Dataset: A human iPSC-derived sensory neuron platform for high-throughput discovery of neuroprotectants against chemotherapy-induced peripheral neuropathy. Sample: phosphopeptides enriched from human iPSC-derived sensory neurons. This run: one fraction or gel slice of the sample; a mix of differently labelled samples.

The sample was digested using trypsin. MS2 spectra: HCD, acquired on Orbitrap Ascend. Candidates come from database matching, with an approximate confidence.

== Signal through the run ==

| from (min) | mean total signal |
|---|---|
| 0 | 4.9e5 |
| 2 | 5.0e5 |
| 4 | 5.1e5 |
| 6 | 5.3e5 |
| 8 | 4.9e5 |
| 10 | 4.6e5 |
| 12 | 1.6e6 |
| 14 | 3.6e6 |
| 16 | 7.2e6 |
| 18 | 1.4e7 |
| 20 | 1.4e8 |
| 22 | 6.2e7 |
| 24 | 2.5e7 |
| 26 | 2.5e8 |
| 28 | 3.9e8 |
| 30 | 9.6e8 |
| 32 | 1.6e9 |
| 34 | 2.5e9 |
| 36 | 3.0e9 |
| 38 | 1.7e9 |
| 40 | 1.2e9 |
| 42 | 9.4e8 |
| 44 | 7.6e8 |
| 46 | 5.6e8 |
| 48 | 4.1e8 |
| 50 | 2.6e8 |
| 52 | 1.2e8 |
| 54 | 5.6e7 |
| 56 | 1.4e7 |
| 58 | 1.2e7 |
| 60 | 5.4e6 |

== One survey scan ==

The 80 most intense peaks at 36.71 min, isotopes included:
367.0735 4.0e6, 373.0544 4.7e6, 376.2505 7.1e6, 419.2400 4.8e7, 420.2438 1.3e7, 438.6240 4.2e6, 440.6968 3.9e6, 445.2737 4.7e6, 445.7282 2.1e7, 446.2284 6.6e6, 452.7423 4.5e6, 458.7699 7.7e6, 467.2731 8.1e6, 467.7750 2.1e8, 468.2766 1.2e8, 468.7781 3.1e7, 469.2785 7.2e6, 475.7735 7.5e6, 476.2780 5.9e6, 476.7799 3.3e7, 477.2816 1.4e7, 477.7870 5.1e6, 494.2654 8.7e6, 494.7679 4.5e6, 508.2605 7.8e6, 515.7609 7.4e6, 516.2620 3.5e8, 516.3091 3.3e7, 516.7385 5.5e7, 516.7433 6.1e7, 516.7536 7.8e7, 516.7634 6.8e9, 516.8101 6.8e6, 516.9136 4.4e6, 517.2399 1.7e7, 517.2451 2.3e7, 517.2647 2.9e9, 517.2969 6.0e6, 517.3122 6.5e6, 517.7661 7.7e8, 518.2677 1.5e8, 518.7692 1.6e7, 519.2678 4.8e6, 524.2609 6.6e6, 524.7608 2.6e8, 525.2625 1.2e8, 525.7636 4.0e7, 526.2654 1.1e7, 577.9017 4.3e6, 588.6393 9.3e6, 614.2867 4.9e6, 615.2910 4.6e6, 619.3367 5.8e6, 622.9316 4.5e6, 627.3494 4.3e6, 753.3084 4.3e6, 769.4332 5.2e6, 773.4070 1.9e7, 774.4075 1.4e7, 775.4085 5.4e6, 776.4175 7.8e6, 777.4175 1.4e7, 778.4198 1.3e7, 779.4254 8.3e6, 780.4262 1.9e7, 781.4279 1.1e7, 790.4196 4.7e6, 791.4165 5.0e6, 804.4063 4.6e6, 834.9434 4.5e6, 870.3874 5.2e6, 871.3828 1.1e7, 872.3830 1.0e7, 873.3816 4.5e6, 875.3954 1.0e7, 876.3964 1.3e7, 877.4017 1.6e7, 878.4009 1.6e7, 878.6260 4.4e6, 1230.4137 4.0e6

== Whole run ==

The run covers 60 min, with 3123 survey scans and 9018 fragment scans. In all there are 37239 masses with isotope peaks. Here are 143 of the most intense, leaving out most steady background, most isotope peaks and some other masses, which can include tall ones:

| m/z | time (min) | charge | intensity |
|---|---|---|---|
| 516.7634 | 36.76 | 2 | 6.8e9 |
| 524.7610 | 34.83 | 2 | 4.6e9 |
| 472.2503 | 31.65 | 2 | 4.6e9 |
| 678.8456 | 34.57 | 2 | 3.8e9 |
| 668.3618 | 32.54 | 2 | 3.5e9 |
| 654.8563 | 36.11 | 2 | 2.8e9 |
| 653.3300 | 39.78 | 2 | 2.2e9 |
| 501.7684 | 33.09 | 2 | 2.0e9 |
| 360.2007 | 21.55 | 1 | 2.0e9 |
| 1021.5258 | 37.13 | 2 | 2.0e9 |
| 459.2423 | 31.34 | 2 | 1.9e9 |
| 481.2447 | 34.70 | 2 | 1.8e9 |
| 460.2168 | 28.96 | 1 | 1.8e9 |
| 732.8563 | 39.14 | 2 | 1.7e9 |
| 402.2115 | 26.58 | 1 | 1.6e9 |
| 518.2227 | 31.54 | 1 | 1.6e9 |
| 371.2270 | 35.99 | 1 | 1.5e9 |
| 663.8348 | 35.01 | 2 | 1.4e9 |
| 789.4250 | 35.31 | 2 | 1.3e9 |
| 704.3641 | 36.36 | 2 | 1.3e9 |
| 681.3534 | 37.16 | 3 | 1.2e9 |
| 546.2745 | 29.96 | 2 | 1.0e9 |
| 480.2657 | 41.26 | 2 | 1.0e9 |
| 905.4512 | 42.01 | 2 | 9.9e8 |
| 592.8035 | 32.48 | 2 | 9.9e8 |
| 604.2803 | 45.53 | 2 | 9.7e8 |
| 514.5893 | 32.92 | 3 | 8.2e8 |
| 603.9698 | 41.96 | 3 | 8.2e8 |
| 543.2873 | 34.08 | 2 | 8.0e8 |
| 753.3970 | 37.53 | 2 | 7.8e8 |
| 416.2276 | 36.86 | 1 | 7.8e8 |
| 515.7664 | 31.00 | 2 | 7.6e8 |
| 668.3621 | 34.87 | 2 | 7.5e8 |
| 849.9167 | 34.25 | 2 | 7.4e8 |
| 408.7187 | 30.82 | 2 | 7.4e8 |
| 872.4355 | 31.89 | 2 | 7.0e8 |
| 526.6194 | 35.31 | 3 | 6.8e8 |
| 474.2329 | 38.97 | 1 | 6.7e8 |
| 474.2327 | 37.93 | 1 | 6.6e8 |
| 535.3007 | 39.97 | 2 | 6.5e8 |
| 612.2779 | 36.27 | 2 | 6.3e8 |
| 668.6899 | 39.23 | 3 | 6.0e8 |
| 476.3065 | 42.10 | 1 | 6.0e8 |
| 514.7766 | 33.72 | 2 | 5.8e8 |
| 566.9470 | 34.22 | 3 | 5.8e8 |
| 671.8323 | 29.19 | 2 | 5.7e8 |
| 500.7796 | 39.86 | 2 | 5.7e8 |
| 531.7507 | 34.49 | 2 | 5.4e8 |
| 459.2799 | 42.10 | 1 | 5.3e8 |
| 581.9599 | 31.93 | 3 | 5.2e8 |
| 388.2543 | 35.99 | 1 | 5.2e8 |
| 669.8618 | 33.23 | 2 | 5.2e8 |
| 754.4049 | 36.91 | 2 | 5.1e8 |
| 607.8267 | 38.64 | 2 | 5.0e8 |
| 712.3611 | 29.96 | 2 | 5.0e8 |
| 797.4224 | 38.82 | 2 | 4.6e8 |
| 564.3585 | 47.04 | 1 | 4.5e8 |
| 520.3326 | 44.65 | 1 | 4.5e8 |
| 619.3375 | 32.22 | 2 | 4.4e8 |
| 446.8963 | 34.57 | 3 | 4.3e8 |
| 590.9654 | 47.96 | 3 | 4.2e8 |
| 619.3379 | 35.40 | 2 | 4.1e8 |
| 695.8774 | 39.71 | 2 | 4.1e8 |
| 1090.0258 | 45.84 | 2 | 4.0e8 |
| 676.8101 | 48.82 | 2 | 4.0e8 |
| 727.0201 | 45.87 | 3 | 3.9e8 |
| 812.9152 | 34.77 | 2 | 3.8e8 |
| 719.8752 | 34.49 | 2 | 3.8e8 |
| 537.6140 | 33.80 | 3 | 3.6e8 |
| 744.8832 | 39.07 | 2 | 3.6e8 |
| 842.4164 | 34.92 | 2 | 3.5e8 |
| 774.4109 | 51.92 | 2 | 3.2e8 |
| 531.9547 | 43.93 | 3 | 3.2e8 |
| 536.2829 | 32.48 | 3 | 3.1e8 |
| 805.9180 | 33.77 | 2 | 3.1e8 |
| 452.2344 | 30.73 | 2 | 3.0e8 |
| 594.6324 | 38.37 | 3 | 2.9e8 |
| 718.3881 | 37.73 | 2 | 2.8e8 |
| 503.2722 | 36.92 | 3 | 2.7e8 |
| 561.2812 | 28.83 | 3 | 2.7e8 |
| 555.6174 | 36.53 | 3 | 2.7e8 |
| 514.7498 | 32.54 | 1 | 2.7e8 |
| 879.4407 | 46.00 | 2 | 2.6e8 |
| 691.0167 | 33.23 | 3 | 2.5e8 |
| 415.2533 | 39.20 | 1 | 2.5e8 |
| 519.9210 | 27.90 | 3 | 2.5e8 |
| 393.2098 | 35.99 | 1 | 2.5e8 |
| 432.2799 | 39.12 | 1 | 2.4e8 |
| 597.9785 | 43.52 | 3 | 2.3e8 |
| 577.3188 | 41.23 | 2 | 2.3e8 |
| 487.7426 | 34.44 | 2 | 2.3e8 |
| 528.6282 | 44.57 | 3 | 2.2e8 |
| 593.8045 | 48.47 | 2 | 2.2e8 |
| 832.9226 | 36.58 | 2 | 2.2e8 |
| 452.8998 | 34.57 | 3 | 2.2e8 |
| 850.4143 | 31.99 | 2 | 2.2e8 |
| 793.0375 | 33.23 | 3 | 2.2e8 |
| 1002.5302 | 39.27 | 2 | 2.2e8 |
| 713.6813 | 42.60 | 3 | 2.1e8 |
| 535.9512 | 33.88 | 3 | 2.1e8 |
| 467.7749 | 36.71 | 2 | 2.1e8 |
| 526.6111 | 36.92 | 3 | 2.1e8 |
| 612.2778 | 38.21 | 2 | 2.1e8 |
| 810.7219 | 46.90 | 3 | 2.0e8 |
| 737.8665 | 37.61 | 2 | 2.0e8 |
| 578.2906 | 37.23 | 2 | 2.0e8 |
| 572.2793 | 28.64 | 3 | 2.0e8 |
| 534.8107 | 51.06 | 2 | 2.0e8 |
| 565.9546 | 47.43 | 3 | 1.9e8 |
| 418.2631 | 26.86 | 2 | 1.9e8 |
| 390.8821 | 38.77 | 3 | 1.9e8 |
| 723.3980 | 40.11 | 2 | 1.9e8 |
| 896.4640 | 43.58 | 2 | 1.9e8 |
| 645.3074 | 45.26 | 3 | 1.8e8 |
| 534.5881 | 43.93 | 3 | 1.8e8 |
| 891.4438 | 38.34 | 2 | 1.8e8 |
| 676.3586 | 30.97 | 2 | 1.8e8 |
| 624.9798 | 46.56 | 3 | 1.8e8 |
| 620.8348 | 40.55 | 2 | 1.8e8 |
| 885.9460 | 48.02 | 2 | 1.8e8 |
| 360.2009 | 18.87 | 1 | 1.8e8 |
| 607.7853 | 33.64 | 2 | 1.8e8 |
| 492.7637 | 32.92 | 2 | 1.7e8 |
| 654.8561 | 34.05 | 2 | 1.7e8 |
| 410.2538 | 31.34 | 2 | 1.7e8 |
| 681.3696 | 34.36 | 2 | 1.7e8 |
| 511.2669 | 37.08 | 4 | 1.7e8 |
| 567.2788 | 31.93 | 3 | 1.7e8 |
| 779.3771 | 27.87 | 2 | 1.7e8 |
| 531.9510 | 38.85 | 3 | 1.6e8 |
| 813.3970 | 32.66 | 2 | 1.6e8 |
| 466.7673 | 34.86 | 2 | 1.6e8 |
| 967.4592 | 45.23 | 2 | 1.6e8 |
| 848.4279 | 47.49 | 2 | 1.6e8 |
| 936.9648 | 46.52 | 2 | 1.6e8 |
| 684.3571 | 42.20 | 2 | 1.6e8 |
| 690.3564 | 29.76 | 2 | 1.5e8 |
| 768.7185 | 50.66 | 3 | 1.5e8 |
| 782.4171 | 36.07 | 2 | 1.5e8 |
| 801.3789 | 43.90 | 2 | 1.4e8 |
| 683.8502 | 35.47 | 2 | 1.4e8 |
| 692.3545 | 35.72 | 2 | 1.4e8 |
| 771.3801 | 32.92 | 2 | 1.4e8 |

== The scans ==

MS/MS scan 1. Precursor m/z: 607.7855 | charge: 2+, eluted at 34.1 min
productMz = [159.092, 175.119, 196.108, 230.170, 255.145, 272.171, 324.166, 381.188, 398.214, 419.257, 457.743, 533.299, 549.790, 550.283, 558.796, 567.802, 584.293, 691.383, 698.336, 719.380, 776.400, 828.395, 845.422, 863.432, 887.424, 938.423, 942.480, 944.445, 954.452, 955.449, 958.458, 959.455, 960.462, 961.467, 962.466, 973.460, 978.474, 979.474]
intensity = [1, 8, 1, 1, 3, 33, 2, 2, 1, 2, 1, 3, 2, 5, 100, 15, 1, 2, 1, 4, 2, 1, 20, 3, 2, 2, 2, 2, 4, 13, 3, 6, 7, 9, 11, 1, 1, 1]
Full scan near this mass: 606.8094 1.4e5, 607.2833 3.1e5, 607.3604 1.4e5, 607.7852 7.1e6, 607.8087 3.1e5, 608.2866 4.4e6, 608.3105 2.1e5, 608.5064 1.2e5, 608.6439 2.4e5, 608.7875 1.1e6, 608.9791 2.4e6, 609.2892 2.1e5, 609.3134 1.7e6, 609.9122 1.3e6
Peak assignments: y1 +R at 175.119; y2 +P at 272.171; b1 +[TMTpro]-N at 419.257; b2 +N at 533.299; b3 +W at 719.380; b4 +G at 776.400; y2-NH3 at 255.145; y4-H3PO4 at 398.214; y5-H3PO4 at 584.293; y6-H3PO4 at 698.336; b5-H3PO4 at 845.422; b6-H3PO4 at 942.480; a3 at 691.383; precursor-H3PO4(2+) at 558.796; W immonium at 159.092
Possible sequences: {"[TMTpro]-NNWGS[Phospho]PR": "99%"}

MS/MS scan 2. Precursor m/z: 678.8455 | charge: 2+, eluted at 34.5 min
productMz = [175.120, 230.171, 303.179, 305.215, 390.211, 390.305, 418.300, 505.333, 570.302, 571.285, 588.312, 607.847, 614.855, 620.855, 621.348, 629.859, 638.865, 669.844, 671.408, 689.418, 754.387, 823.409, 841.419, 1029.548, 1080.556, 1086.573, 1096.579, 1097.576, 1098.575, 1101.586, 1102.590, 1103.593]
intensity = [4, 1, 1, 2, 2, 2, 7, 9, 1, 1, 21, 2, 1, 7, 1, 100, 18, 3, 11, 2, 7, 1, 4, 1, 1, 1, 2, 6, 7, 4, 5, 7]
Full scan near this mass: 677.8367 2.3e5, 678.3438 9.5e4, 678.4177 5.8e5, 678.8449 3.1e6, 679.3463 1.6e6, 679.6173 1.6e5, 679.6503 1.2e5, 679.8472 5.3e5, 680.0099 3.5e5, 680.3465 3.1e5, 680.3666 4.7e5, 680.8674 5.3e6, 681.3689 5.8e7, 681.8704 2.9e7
Peak assignments: y1 +R at 175.120; y2 +Q at 303.179; y3 +S at 390.211; y5 +PT at 588.312; b1 +[TMTpro]-L at 418.300; b2 +S at 505.333; y5-H2O at 570.302; y5-NH3 at 571.285; y7-H3PO4 at 754.387; y8-H3PO4 at 841.419; b4-H3PO4 at 671.408; a1 at 390.305; precursor-H3PO4(2+) at 629.859; precursor-H2O(2+) at 669.844; cleaved tag at 305.215
Possible sequences: {"[TMTpro]-LSPS[Phospho]PTSQR": "98%"}

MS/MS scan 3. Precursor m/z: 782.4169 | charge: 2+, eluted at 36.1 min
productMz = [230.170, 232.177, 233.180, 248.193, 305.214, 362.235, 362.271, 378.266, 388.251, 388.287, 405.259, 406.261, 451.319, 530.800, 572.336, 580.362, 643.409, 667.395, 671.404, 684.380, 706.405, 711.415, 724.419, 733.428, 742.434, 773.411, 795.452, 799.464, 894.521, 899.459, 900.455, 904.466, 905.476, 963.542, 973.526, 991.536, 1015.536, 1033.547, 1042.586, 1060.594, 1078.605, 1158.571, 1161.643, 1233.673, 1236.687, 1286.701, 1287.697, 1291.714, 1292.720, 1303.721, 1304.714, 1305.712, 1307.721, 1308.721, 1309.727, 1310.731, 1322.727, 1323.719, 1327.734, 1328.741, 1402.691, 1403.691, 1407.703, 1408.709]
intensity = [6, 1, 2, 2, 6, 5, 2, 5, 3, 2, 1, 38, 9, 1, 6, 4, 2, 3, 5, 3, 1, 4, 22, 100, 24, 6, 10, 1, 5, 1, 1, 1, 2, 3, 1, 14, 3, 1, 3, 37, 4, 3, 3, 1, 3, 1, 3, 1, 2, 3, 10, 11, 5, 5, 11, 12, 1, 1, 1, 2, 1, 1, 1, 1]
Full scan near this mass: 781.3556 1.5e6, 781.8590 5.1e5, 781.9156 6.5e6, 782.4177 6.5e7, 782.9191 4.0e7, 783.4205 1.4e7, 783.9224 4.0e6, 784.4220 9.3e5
Peak assignments: y1 +K[TMTpro] at 451.319; y2 +E at 580.362; y3 +S at 667.395; y4 +G at 724.419; y5 +A at 795.452; y6 +V at 894.521; y8 +PS[Phospho] at 1158.571; b1 +[TMTpro]-T at 406.261; y4-H2O at 706.405; y7-H3PO4 at 963.542; y8-H3PO4 at 1060.594; y8-H3PO4(2+) at 530.800; b3-H3PO4 at 572.336; b4-H3PO4 at 671.404; b5-H3PO4 at 742.434; b6-H3PO4 at 799.464; b8-H3PO4 at 1015.536; a1 at 378.266; precursor-H3PO4(2+) at 733.428; precursor-H2O(2+) at 773.411; cleaved tag at 305.214
Possible sequences: {"[TMTpro]-TPS[Phospho]VAGSEK[TMTpro]": "99%"}

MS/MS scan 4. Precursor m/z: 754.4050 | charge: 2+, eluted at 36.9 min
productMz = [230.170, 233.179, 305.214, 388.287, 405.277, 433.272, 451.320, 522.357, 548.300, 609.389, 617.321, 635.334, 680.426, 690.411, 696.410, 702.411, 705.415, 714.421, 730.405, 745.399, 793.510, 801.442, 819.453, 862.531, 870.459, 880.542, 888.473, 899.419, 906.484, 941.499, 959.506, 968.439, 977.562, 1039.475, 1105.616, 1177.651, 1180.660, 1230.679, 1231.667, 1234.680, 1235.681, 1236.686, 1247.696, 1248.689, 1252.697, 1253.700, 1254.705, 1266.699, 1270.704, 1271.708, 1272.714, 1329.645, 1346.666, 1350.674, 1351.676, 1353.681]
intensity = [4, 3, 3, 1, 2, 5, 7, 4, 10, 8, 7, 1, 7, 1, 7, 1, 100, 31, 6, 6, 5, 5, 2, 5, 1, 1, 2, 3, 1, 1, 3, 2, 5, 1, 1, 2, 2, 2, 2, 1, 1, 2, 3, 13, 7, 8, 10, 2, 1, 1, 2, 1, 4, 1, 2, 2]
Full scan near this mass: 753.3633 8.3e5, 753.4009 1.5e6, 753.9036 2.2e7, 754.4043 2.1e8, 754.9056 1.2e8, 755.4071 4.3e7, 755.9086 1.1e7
Peak assignments: y1 +K[TMTpro] at 451.320; y2 +A at 522.357; y3 +S at 609.389; y4 +A at 680.426; y5 +L at 793.510; b1 +[TMTpro]-Q at 433.272; b2 +D at 548.300; b5 +S[Phospho]LA at 899.419; y6-H3PO4 at 862.531; y7-H3PO4 at 977.562; b3-H3PO4 at 617.321; b4-H3PO4 at 730.405; b5-H3PO4 at 801.442; b6-H3PO4 at 888.473; b6-H2O at 968.439; b7-H3PO4 at 959.506; b7-H2O at 1039.475; a1 at 405.277; precursor-H3PO4(2+) at 705.415; precursor-H2O(2+) at 745.399; cleaved tag at 305.214
Possible sequences: {"[TMTpro]-QDS[Phospho]LASAK[TMTpro]": "99%"}

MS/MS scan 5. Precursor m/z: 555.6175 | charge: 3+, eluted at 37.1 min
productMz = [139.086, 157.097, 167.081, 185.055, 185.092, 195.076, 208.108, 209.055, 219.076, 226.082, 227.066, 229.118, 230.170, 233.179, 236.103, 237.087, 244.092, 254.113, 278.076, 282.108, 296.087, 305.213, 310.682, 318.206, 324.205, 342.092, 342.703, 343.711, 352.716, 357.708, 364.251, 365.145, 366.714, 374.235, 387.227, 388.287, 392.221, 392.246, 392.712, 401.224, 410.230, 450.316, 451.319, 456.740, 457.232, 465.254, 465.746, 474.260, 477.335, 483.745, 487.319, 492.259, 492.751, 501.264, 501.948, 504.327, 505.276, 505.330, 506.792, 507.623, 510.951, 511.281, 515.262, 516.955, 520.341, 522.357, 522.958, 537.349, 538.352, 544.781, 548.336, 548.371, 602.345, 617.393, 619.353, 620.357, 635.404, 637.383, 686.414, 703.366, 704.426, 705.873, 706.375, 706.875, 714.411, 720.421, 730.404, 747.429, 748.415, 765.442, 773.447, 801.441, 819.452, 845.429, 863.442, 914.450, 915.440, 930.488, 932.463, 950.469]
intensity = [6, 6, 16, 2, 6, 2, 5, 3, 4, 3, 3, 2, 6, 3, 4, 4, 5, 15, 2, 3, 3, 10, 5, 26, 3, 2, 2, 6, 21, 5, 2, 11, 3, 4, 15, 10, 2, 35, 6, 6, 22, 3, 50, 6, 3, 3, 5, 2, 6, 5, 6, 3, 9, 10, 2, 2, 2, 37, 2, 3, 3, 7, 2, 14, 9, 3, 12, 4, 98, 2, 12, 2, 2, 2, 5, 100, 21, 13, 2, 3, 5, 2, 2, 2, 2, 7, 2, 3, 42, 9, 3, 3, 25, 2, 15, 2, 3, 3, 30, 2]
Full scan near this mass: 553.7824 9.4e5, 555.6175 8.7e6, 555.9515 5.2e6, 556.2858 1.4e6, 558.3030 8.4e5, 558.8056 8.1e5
Peak assignments: y1 +K[TMTpro] at 451.319; y2 +S at 538.352; y3 +P at 635.404; y3(2+) at 318.206; b1 +[TMTpro]-S at 392.246; b2 +L at 505.330; b3 +D at 620.357; b4 +Q at 748.415; b5 +D at 863.442; y2-H2O at 520.341; y3-H2O at 617.393; y4-H3PO4 at 704.426; y4-H3PO4(2+) at 352.716; y5-H3PO4 at 819.452; y5-H3PO4(2+) at 410.230; y6-H3PO4(2+) at 474.260; b2-H2O at 487.319; b3-H2O at 602.345; b4-H2O at 730.404; b5-H2O at 845.429; b6-H3PO4 at 932.463; a1 at 364.251; a2 at 477.335; a4 at 720.421; precursor-H3PO4(3+) at 522.958; PS-CO internal at 157.097; PS-H2O internal at 167.081; PS internal at 185.092; LD internal at 229.118; DQ internal at 244.092; cleaved tag at 305.213
Possible sequences: {"[TMTpro]-SLDQDS[Phospho]PSK[TMTpro]": "99%"}

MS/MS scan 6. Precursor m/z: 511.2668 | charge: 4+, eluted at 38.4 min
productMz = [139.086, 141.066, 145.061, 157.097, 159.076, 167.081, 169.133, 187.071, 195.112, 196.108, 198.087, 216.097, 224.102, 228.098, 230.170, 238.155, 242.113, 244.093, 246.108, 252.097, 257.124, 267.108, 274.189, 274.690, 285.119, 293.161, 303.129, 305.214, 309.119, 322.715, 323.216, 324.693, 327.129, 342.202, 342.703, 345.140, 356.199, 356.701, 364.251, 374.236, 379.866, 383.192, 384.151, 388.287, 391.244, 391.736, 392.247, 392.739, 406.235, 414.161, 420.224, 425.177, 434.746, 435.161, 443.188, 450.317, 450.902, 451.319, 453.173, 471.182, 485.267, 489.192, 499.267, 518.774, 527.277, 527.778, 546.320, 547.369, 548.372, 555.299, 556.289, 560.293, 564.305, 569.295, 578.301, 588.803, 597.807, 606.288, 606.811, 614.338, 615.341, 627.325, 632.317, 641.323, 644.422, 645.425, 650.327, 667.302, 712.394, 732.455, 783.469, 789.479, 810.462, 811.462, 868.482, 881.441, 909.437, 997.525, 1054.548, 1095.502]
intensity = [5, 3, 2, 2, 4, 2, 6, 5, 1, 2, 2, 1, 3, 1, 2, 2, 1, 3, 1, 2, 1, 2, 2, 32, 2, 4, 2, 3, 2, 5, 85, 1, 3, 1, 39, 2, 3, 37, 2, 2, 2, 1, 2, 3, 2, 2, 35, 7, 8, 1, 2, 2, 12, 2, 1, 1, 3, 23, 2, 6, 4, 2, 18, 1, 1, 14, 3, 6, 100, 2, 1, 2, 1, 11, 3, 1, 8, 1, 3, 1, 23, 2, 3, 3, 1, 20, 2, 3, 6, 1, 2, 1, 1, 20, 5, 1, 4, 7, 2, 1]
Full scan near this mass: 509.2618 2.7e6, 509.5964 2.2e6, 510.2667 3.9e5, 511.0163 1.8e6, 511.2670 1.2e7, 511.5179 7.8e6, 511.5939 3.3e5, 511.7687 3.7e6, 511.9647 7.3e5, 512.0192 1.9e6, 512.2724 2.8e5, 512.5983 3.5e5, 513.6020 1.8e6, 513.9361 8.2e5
Peak assignments: y1 +K[TMTpro] at 451.319; y2 +P at 548.372; y2(2+) at 274.690; y3 +P at 645.425; y3(2+) at 323.216; y4 +S at 732.455; y5 +G at 789.479; b1 +[TMTpro]-S at 392.247; b3 +PG at 546.320; b6 +S[Phospho]PV at 909.437; b8 +GE at 1095.502; b4-H3PO4 at 615.341; b5-H3PO4 at 712.394; b6-H3PO4 at 811.462; b7-H3PO4 at 868.482; b8-H3PO4 at 997.525; b9-H3PO4 at 1054.548; a1 at 364.251; a6 at 881.441; GT-H2O internal at 141.066; GS internal at 145.061; VG internal at 157.097; GT internal at 159.076; GE internal at 187.071; PP internal at 195.112; GTG-H2O internal at 198.087; GTG internal at 216.097; GSP-H2O internal at 224.102; TGS-H2O internal at 228.098; GSP internal at 242.113; GEG internal at 244.093; TGS internal at 246.108; GTGS internal at 303.129; GEGT internal at 345.140; PVGE internal at 383.192; cleaved tag at 305.214
Possible sequences: {"[TMTpro]-SPGS[Phospho]PVGEGTGSPPK[TMTpro]": "99%"}

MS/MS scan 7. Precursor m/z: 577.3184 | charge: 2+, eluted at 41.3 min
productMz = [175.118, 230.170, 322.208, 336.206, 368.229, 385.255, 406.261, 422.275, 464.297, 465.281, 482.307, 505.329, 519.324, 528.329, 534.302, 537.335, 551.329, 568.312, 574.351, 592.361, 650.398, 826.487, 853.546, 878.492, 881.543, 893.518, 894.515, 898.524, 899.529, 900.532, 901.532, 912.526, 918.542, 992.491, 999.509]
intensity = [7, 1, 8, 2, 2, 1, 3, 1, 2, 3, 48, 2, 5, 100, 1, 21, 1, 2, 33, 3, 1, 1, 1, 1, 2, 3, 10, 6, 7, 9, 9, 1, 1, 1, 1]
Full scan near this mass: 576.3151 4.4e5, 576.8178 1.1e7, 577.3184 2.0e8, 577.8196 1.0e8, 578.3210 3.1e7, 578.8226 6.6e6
Peak assignments: y1 +R at 175.118; y3 +PI at 385.255; y4 +P at 482.307; b1 +[TMTpro]-T at 406.261; b2 +V at 505.329; y3-NH3 at 368.229; y4-H2O at 464.297; y4-NH3 at 465.281; y5-H3PO4 at 551.329; y6-H3PO4 at 650.398; b3-H3PO4 at 574.351; b6-H3PO4 at 881.543; precursor-H3PO4(2+) at 528.329; precursor-H2O(2+) at 568.312
Possible sequences: {"[TMTpro]-TVS[Phospho]PPIR": "99%"}

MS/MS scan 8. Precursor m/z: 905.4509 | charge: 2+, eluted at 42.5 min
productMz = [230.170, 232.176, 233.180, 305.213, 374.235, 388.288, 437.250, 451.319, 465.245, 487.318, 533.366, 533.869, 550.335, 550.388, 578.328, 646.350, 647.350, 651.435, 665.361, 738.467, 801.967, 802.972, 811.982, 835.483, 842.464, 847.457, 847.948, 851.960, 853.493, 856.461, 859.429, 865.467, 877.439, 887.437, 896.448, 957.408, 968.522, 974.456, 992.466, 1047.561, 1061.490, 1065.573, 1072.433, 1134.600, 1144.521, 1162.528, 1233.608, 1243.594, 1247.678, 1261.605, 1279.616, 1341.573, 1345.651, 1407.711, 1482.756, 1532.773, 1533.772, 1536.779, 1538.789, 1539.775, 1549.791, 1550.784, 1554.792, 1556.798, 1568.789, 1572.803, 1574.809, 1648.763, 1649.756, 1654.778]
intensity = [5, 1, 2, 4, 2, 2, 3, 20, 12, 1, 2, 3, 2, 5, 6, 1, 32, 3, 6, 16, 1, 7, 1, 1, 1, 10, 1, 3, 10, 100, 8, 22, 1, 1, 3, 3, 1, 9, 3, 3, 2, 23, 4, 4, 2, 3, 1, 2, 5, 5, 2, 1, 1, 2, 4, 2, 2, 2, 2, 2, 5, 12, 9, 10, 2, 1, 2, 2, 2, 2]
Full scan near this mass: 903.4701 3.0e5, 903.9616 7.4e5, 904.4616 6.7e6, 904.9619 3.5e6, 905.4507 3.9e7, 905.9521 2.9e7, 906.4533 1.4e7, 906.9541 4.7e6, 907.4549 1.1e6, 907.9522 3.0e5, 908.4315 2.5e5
Peak assignments: y1 +K[TMTpro] at 451.319; y2 +V at 550.388; y3 +T at 651.435; y4 +S at 738.467; y5 +D at 853.493; y6 +D at 968.522; y7 +P at 1065.573; y9 +LS[Phospho] at 1345.651; b1 +[TMTpro]-C[Carbamidomethyl] at 465.245; b2 +L at 578.328; b5 +S[Phospho]PD at 957.408; b6 +D at 1072.433; y2-NH3 at 533.366; y5-H2O at 835.483; y7-H2O at 1047.561; y8-H3PO4 at 1134.600; y9-H3PO4 at 1247.678; b3-H3PO4 at 647.350; b5-H3PO4 at 859.429; b6-H3PO4 at 974.456; b7-H3PO4 at 1061.490; b8-H3PO4 at 1162.528; b9-H3PO4 at 1261.605; b9-H2O at 1341.573; a1 at 437.250; a2 at 550.335; precursor-H3PO4(2+) at 856.461; precursor-H2O(2+) at 896.448; cleaved tag at 305.213
Possible sequences: {"[TMTpro]-C[Carbamidomethyl]LS[Phospho]PDDSTVK[TMTpro]": "99%"}

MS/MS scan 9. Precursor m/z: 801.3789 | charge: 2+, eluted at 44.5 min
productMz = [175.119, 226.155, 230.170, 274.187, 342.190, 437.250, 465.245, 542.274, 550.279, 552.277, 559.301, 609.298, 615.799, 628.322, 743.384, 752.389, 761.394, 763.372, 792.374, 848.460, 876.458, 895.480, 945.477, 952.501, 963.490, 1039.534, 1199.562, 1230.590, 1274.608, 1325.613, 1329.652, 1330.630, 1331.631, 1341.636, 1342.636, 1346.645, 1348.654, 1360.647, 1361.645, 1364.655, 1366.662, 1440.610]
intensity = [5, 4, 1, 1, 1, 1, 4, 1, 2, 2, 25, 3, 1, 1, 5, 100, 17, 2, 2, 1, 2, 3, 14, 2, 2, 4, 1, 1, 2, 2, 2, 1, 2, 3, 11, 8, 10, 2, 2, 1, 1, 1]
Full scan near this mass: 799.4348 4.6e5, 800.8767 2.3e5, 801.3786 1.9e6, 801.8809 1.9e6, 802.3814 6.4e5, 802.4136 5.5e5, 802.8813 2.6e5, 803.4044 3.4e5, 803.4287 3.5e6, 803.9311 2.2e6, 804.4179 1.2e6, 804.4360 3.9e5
Peak assignments: y1 +R at 175.119; y2 +V at 274.187; y5 +PGM at 559.301; b1 +[TMTpro]-C[Carbamidomethyl] at 465.245; b2 +S at 552.277; b3 +G at 609.298; b5 +PG at 763.372; b6 +L at 876.458; y5-NH3 at 542.274; y6-H3PO4 at 628.322; y9-H3PO4 at 895.480; y10-H3PO4 at 952.501; y11-H3PO4 at 1039.534; b7-H3PO4 at 945.477; b10-H3PO4 at 1230.590; b11-H3PO4 at 1329.652; a1 at 437.250; a6 at 848.460; precursor-H3PO4(2+) at 752.389; precursor-H2O(2+) at 792.374
Possible sequences: {"[TMTpro]-C[Carbamidomethyl]SGPGLS[Phospho]PGMVR": "99%"}

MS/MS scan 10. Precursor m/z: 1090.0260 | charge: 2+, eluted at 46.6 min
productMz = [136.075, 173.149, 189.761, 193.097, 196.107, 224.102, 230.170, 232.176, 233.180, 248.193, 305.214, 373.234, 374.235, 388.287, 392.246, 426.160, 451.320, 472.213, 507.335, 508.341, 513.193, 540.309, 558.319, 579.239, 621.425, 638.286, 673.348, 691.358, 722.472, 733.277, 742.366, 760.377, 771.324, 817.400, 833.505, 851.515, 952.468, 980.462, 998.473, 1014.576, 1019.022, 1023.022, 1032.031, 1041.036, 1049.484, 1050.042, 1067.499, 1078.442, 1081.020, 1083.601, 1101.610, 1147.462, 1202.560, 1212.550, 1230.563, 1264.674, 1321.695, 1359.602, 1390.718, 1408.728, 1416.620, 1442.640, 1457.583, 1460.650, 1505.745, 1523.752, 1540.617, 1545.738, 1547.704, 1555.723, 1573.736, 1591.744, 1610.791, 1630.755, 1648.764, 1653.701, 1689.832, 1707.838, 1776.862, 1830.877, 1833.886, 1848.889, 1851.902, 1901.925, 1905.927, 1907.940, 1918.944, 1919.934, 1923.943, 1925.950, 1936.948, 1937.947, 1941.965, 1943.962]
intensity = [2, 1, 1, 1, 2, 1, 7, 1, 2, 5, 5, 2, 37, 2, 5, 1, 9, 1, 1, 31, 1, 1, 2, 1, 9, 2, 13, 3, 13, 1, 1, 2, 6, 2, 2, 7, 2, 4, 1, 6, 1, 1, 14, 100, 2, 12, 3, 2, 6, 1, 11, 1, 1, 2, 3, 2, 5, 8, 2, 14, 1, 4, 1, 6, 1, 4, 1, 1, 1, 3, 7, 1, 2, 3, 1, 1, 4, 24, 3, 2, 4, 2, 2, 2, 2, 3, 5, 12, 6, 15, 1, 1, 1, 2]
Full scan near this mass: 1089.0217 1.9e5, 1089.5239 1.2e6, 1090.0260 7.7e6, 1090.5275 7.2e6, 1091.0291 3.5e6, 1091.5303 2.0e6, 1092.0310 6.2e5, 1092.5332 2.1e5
Peak assignments: y1 +K[TMTpro] at 451.320; y2 +G at 508.341; y3 +I at 621.425; y4 +T at 722.472; y5 +E at 851.515; y6 +Y at 1014.576; y7 +S at 1101.610; y8 +Y at 1264.674; y9 +G at 1321.695; y10 +S at 1408.728; y11 +D at 1523.752; y12 +S at 1610.791; y13 +P at 1707.838; b1 +[TMTpro]-S[Phospho] at 472.213; b4 +PSD at 771.324; b7 +SGY at 1078.442; b10 +SYE at 1457.583; y5-H2O at 833.505; y7-H2O at 1083.601; y10-H2O at 1390.718; y11-H2O at 1505.745; y13-H2O at 1689.832; b3-H3PO4 at 558.319; b3-H2O at 638.286; b4-H3PO4 at 673.348; b5-H3PO4 at 760.377; b6-H3PO4 at 817.400; b7-H3PO4 at 980.462; b8-H3PO4 at 1067.499; b8-H2O at 1147.462; b9-H3PO4 at 1230.563; b10-H3PO4 at 1359.602; b11-H3PO4 at 1460.650; b11-H2O at 1540.617; b12-H3PO4 at 1573.736; b12-H2O at 1653.701; b13-H3PO4 at 1630.755; precursor-H3PO4(2+) at 1041.036; precursor-H2O(2+) at 1081.020; Y immonium at 136.075; cleaved tag at 305.214
Possible sequences: {"[TMTpro]-S[Phospho]PSDSGYSYETIGK[TMTpro]": "99%"}

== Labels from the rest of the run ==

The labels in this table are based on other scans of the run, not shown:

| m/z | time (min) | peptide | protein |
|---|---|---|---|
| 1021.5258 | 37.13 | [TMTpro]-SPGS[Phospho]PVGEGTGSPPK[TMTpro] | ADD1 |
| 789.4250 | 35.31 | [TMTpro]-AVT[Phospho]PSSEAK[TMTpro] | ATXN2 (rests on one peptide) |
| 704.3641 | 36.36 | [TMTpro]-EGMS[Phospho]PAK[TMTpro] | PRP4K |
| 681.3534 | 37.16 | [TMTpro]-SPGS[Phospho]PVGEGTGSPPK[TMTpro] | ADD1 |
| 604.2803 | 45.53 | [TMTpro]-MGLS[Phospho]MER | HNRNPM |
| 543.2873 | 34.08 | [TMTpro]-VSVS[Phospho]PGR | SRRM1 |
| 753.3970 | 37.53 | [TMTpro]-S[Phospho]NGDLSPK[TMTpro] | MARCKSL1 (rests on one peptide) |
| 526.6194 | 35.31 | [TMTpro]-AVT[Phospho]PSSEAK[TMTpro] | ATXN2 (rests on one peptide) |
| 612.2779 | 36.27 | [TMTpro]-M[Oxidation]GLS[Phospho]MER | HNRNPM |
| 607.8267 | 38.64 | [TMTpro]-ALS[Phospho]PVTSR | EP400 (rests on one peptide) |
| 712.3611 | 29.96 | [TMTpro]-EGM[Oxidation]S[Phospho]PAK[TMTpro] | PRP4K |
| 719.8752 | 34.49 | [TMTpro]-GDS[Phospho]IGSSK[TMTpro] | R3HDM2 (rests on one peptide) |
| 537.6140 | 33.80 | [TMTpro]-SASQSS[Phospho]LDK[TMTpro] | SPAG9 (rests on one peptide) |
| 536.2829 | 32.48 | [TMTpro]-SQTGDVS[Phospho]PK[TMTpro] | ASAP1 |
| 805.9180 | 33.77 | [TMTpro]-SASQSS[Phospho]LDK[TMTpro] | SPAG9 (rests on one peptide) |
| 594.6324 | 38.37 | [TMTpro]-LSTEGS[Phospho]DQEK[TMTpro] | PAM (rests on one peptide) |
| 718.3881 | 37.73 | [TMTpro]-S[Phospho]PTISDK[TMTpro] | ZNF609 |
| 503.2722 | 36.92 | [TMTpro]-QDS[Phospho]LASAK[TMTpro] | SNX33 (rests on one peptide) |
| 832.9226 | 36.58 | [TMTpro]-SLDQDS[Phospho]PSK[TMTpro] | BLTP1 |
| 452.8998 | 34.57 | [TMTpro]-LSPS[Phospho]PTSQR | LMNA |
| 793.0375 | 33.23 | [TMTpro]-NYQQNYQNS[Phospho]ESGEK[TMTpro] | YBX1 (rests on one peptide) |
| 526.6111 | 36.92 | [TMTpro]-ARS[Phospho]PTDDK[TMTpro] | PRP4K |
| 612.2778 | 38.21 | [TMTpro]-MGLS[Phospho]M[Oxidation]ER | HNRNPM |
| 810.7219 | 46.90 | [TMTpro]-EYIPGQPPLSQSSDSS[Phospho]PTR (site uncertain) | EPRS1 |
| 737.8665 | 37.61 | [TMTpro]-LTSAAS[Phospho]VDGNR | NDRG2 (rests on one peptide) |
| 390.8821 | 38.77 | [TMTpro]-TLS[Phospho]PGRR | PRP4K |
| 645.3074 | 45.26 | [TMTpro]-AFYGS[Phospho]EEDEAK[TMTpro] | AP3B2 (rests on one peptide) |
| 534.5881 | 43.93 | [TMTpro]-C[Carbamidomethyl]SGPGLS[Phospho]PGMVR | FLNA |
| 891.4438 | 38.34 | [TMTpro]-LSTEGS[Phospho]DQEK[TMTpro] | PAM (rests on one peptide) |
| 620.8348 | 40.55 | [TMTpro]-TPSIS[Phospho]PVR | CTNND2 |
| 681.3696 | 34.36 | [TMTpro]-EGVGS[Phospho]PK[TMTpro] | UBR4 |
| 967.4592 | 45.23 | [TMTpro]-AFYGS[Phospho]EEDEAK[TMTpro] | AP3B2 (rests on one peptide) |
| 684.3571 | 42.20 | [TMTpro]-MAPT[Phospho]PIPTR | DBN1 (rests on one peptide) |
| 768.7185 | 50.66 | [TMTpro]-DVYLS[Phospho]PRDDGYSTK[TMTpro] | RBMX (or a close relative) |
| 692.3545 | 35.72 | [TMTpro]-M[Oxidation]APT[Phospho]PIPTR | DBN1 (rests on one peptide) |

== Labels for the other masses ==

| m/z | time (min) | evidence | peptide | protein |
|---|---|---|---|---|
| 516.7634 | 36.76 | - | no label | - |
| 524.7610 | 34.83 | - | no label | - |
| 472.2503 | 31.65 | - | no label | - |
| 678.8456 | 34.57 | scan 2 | [TMTpro]-LSPS[Phospho]PTSQR | LMNA |
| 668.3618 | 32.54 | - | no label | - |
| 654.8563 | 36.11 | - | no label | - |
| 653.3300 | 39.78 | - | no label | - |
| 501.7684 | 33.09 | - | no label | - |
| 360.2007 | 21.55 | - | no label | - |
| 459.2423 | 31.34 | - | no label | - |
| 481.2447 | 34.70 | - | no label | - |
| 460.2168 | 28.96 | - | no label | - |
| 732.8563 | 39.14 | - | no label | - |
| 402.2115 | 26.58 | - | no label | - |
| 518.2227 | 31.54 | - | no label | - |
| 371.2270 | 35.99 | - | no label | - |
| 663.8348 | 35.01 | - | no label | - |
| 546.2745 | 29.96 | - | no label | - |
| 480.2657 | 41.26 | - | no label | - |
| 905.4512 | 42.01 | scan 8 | [TMTpro]-C[Carbamidomethyl]LS[Phospho]PDDSTVK[TMTpro] | MAP1A |
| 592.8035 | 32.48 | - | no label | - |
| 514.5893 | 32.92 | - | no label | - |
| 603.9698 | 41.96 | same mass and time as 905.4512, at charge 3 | [TMTpro]-C[Carbamidomethyl]LS[Phospho]PDDSTVK[TMTpro] | MAP1A |
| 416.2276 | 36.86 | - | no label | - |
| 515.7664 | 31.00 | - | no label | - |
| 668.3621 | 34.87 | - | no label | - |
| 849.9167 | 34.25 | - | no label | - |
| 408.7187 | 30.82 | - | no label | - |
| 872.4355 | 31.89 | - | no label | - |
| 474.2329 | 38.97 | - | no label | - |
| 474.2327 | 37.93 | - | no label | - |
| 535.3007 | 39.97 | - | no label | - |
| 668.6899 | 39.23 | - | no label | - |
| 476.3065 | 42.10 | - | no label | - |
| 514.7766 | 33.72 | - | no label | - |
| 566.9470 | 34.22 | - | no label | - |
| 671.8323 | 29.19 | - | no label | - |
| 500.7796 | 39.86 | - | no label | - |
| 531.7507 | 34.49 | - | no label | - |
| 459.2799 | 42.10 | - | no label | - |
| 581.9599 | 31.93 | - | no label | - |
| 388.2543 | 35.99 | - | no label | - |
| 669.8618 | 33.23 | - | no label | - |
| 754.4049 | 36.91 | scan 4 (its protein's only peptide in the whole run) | [TMTpro]-QDS[Phospho]LASAK[TMTpro] | SNX33 (rests on one peptide) |
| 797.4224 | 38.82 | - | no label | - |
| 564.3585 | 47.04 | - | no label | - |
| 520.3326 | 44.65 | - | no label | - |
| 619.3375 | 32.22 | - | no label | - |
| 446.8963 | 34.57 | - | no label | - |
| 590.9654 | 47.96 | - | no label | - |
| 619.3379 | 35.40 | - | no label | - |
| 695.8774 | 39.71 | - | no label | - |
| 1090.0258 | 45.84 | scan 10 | [TMTpro]-S[Phospho]PSDSGYSYETIGK[TMTpro] | MAP1B |
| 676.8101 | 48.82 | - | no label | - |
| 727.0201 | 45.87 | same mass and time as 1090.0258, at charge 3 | [TMTpro]-S[Phospho]PSDSGYSYETIGK[TMTpro] | MAP1B |
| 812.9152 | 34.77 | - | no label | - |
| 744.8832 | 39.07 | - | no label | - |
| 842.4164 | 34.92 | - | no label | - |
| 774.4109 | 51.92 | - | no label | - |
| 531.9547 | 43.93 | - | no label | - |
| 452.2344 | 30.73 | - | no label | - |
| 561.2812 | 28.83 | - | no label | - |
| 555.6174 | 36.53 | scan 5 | [TMTpro]-SLDQDS[Phospho]PSK[TMTpro] | BLTP1 |
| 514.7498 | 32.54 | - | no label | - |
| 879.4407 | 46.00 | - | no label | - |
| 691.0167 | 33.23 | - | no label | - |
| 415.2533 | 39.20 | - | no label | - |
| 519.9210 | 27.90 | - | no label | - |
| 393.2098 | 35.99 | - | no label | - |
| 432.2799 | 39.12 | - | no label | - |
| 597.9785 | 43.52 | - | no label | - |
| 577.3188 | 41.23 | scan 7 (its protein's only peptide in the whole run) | [TMTpro]-TVS[Phospho]PPIR | LIMA1 (rests on one peptide) |
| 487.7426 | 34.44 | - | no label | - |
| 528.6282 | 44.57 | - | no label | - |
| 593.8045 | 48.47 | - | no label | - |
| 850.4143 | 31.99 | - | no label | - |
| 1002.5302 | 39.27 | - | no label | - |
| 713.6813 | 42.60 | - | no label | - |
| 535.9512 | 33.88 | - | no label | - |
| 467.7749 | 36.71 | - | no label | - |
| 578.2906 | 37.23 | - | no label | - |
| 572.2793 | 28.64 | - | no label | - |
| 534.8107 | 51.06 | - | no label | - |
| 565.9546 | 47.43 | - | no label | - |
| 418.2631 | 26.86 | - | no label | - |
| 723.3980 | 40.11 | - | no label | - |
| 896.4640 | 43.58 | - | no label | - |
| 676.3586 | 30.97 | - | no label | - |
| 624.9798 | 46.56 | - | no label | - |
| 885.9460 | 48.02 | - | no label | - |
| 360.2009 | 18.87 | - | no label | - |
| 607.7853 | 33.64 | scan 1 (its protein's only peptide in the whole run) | [TMTpro]-NNWGS[Phospho]PR | ITGA7 (rests on one peptide) |
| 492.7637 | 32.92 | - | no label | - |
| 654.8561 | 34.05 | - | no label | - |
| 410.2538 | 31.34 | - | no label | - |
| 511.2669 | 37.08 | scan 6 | [TMTpro]-SPGS[Phospho]PVGEGTGSPPK[TMTpro] | ADD1 |
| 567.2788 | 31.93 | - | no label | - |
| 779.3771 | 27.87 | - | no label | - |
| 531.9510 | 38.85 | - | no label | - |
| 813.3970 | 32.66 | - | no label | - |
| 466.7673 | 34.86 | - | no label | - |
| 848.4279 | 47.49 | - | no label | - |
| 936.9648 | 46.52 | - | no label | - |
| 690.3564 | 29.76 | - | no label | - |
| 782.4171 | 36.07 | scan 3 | [TMTpro]-TPS[Phospho]VAGSEK[TMTpro] | JCAD |
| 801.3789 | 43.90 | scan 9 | [TMTpro]-C[Carbamidomethyl]SGPGLS[Phospho]PGMVR | FLNA |
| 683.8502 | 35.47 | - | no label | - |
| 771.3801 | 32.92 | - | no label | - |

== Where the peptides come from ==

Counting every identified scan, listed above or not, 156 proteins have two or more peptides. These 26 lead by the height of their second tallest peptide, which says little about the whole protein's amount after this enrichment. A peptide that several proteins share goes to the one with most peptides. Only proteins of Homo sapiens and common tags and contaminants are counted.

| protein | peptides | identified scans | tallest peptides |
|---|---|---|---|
| Serine/threonine-protein kinase PRP4 homolog (PRP4K, Q13523) | 3 | 75 | 1.3e9 2.1e8 1.9e8 |
| RNA-binding motif protein, X chromosome (RBMX, P38159) | 4 | 38 | 1.5e8 1.4e8 8.1e5 |
| Microtubule-associated protein 1B (MAP1B, P46821) | 11 | 89 | 4.0e8 9.3e7 7.0e7 |
| Glial fibrillary acidic protein (GFAP, P14136) | 9 | 44 | 1.0e8 6.6e7 2.2e7 |
| Serine/arginine repetitive matrix protein 1 (SRRM1, Q8IYB3) | 12 | 52 | 8.0e8 5.5e7 4.1e6 |
| Vimentin (VIM, P08670) | 11 | 24 | 5.7e7 3.6e7 2.0e6 |
| Zinc finger protein 609 (ZNF609, O15014) | 2 | 17 | 2.8e8 3.5e7 |
| TP53-binding protein 1 (TP53BP1, Q12888) | 6 | 16 | 8.4e7 3.2e7 3.0e7 |
| SRC kinase signaling inhibitor 1 (SRCIN1, Q9C0H9) | 3 | 15 | 9.5e7 3.0e7 2.0e6 |
| Serine/arginine repetitive matrix protein 2 (SRRM2, Q9UQ35) | 28 | 110 | 1.1e8 2.7e7 1.4e7 |
| Catenin delta-2 (CTNND2, Q9UQB3) | 4 | 16 | 1.8e8 2.1e7 1.4e6 |
| Microtubule-associated protein 1A (MAP1A, P78559) | 3 | 15 | 9.9e8 2.0e7 3.0e6 |
| Rho guanine nucleotide exchange factor 6 (ARHGEF6, Q15052) | 2 | 7 | 5.1e7 1.9e7 |
| Transgelin-2 (TAGLN2, P37802) | 3 | 6 | 2.5e7 1.9e7 1.5e7 |
| Paralemmin-1 (PALM, O75781) | 5 | 9 | 2.6e7 1.7e7 9.5e6 |
| Fibroblast growth factor receptor substrate 2 (FRS2, Q8WU20) | 2 | 5 | 2.0e7 1.6e7 |
| Protein ITPRID2 (ITPRID2, P28290) | 5 | 10 | 3.1e7 1.3e7 1.1e5 |
| Histone-lysine N-methyltransferase 2C (KMT2C, Q8NEZ4) | 2 | 4 | 1.4e7 1.2e7 |
| Choline transporter-like protein 1 (SLC44A1, Q8WWI5) | 2 | 2 | 1.2e7 1.1e7 |
| LIM and calponin homology domains-containing protein 1 (LIMCH1, Q9UPQ0) | 2 | 5 | 1.1e7 9.5e6 |
| Kin of IRRE-like protein 1 (KIRREL1, Q96J84) | 2 | 6 | 1.5e7 6.2e6 |
| Disks large homolog 5 (DLG5, Q8TDM6) | 3 | 8 | 8.1e7 5.4e6 0 |
| Apoptotic chromatin condensation inducer in the nucleus (ACIN1, Q9UKV3) | 3 | 5 | 2.7e7 5.3e6 9.0e5 |
| Insulin receptor substrate 2 (IRS2, Q9Y4H2) | 3 | 4 | 1.0e7 5.3e6 0 |
| Inactive tyrosine-protein kinase PEAK1 (PEAK1, Q9H792) | 2 | 9 | 1.1e8 5.0e6 |
| Scavenger receptor class F member 2 (SCARF2, Q96GP6) | 2 | 4 | 7.0e6 5.0e6 |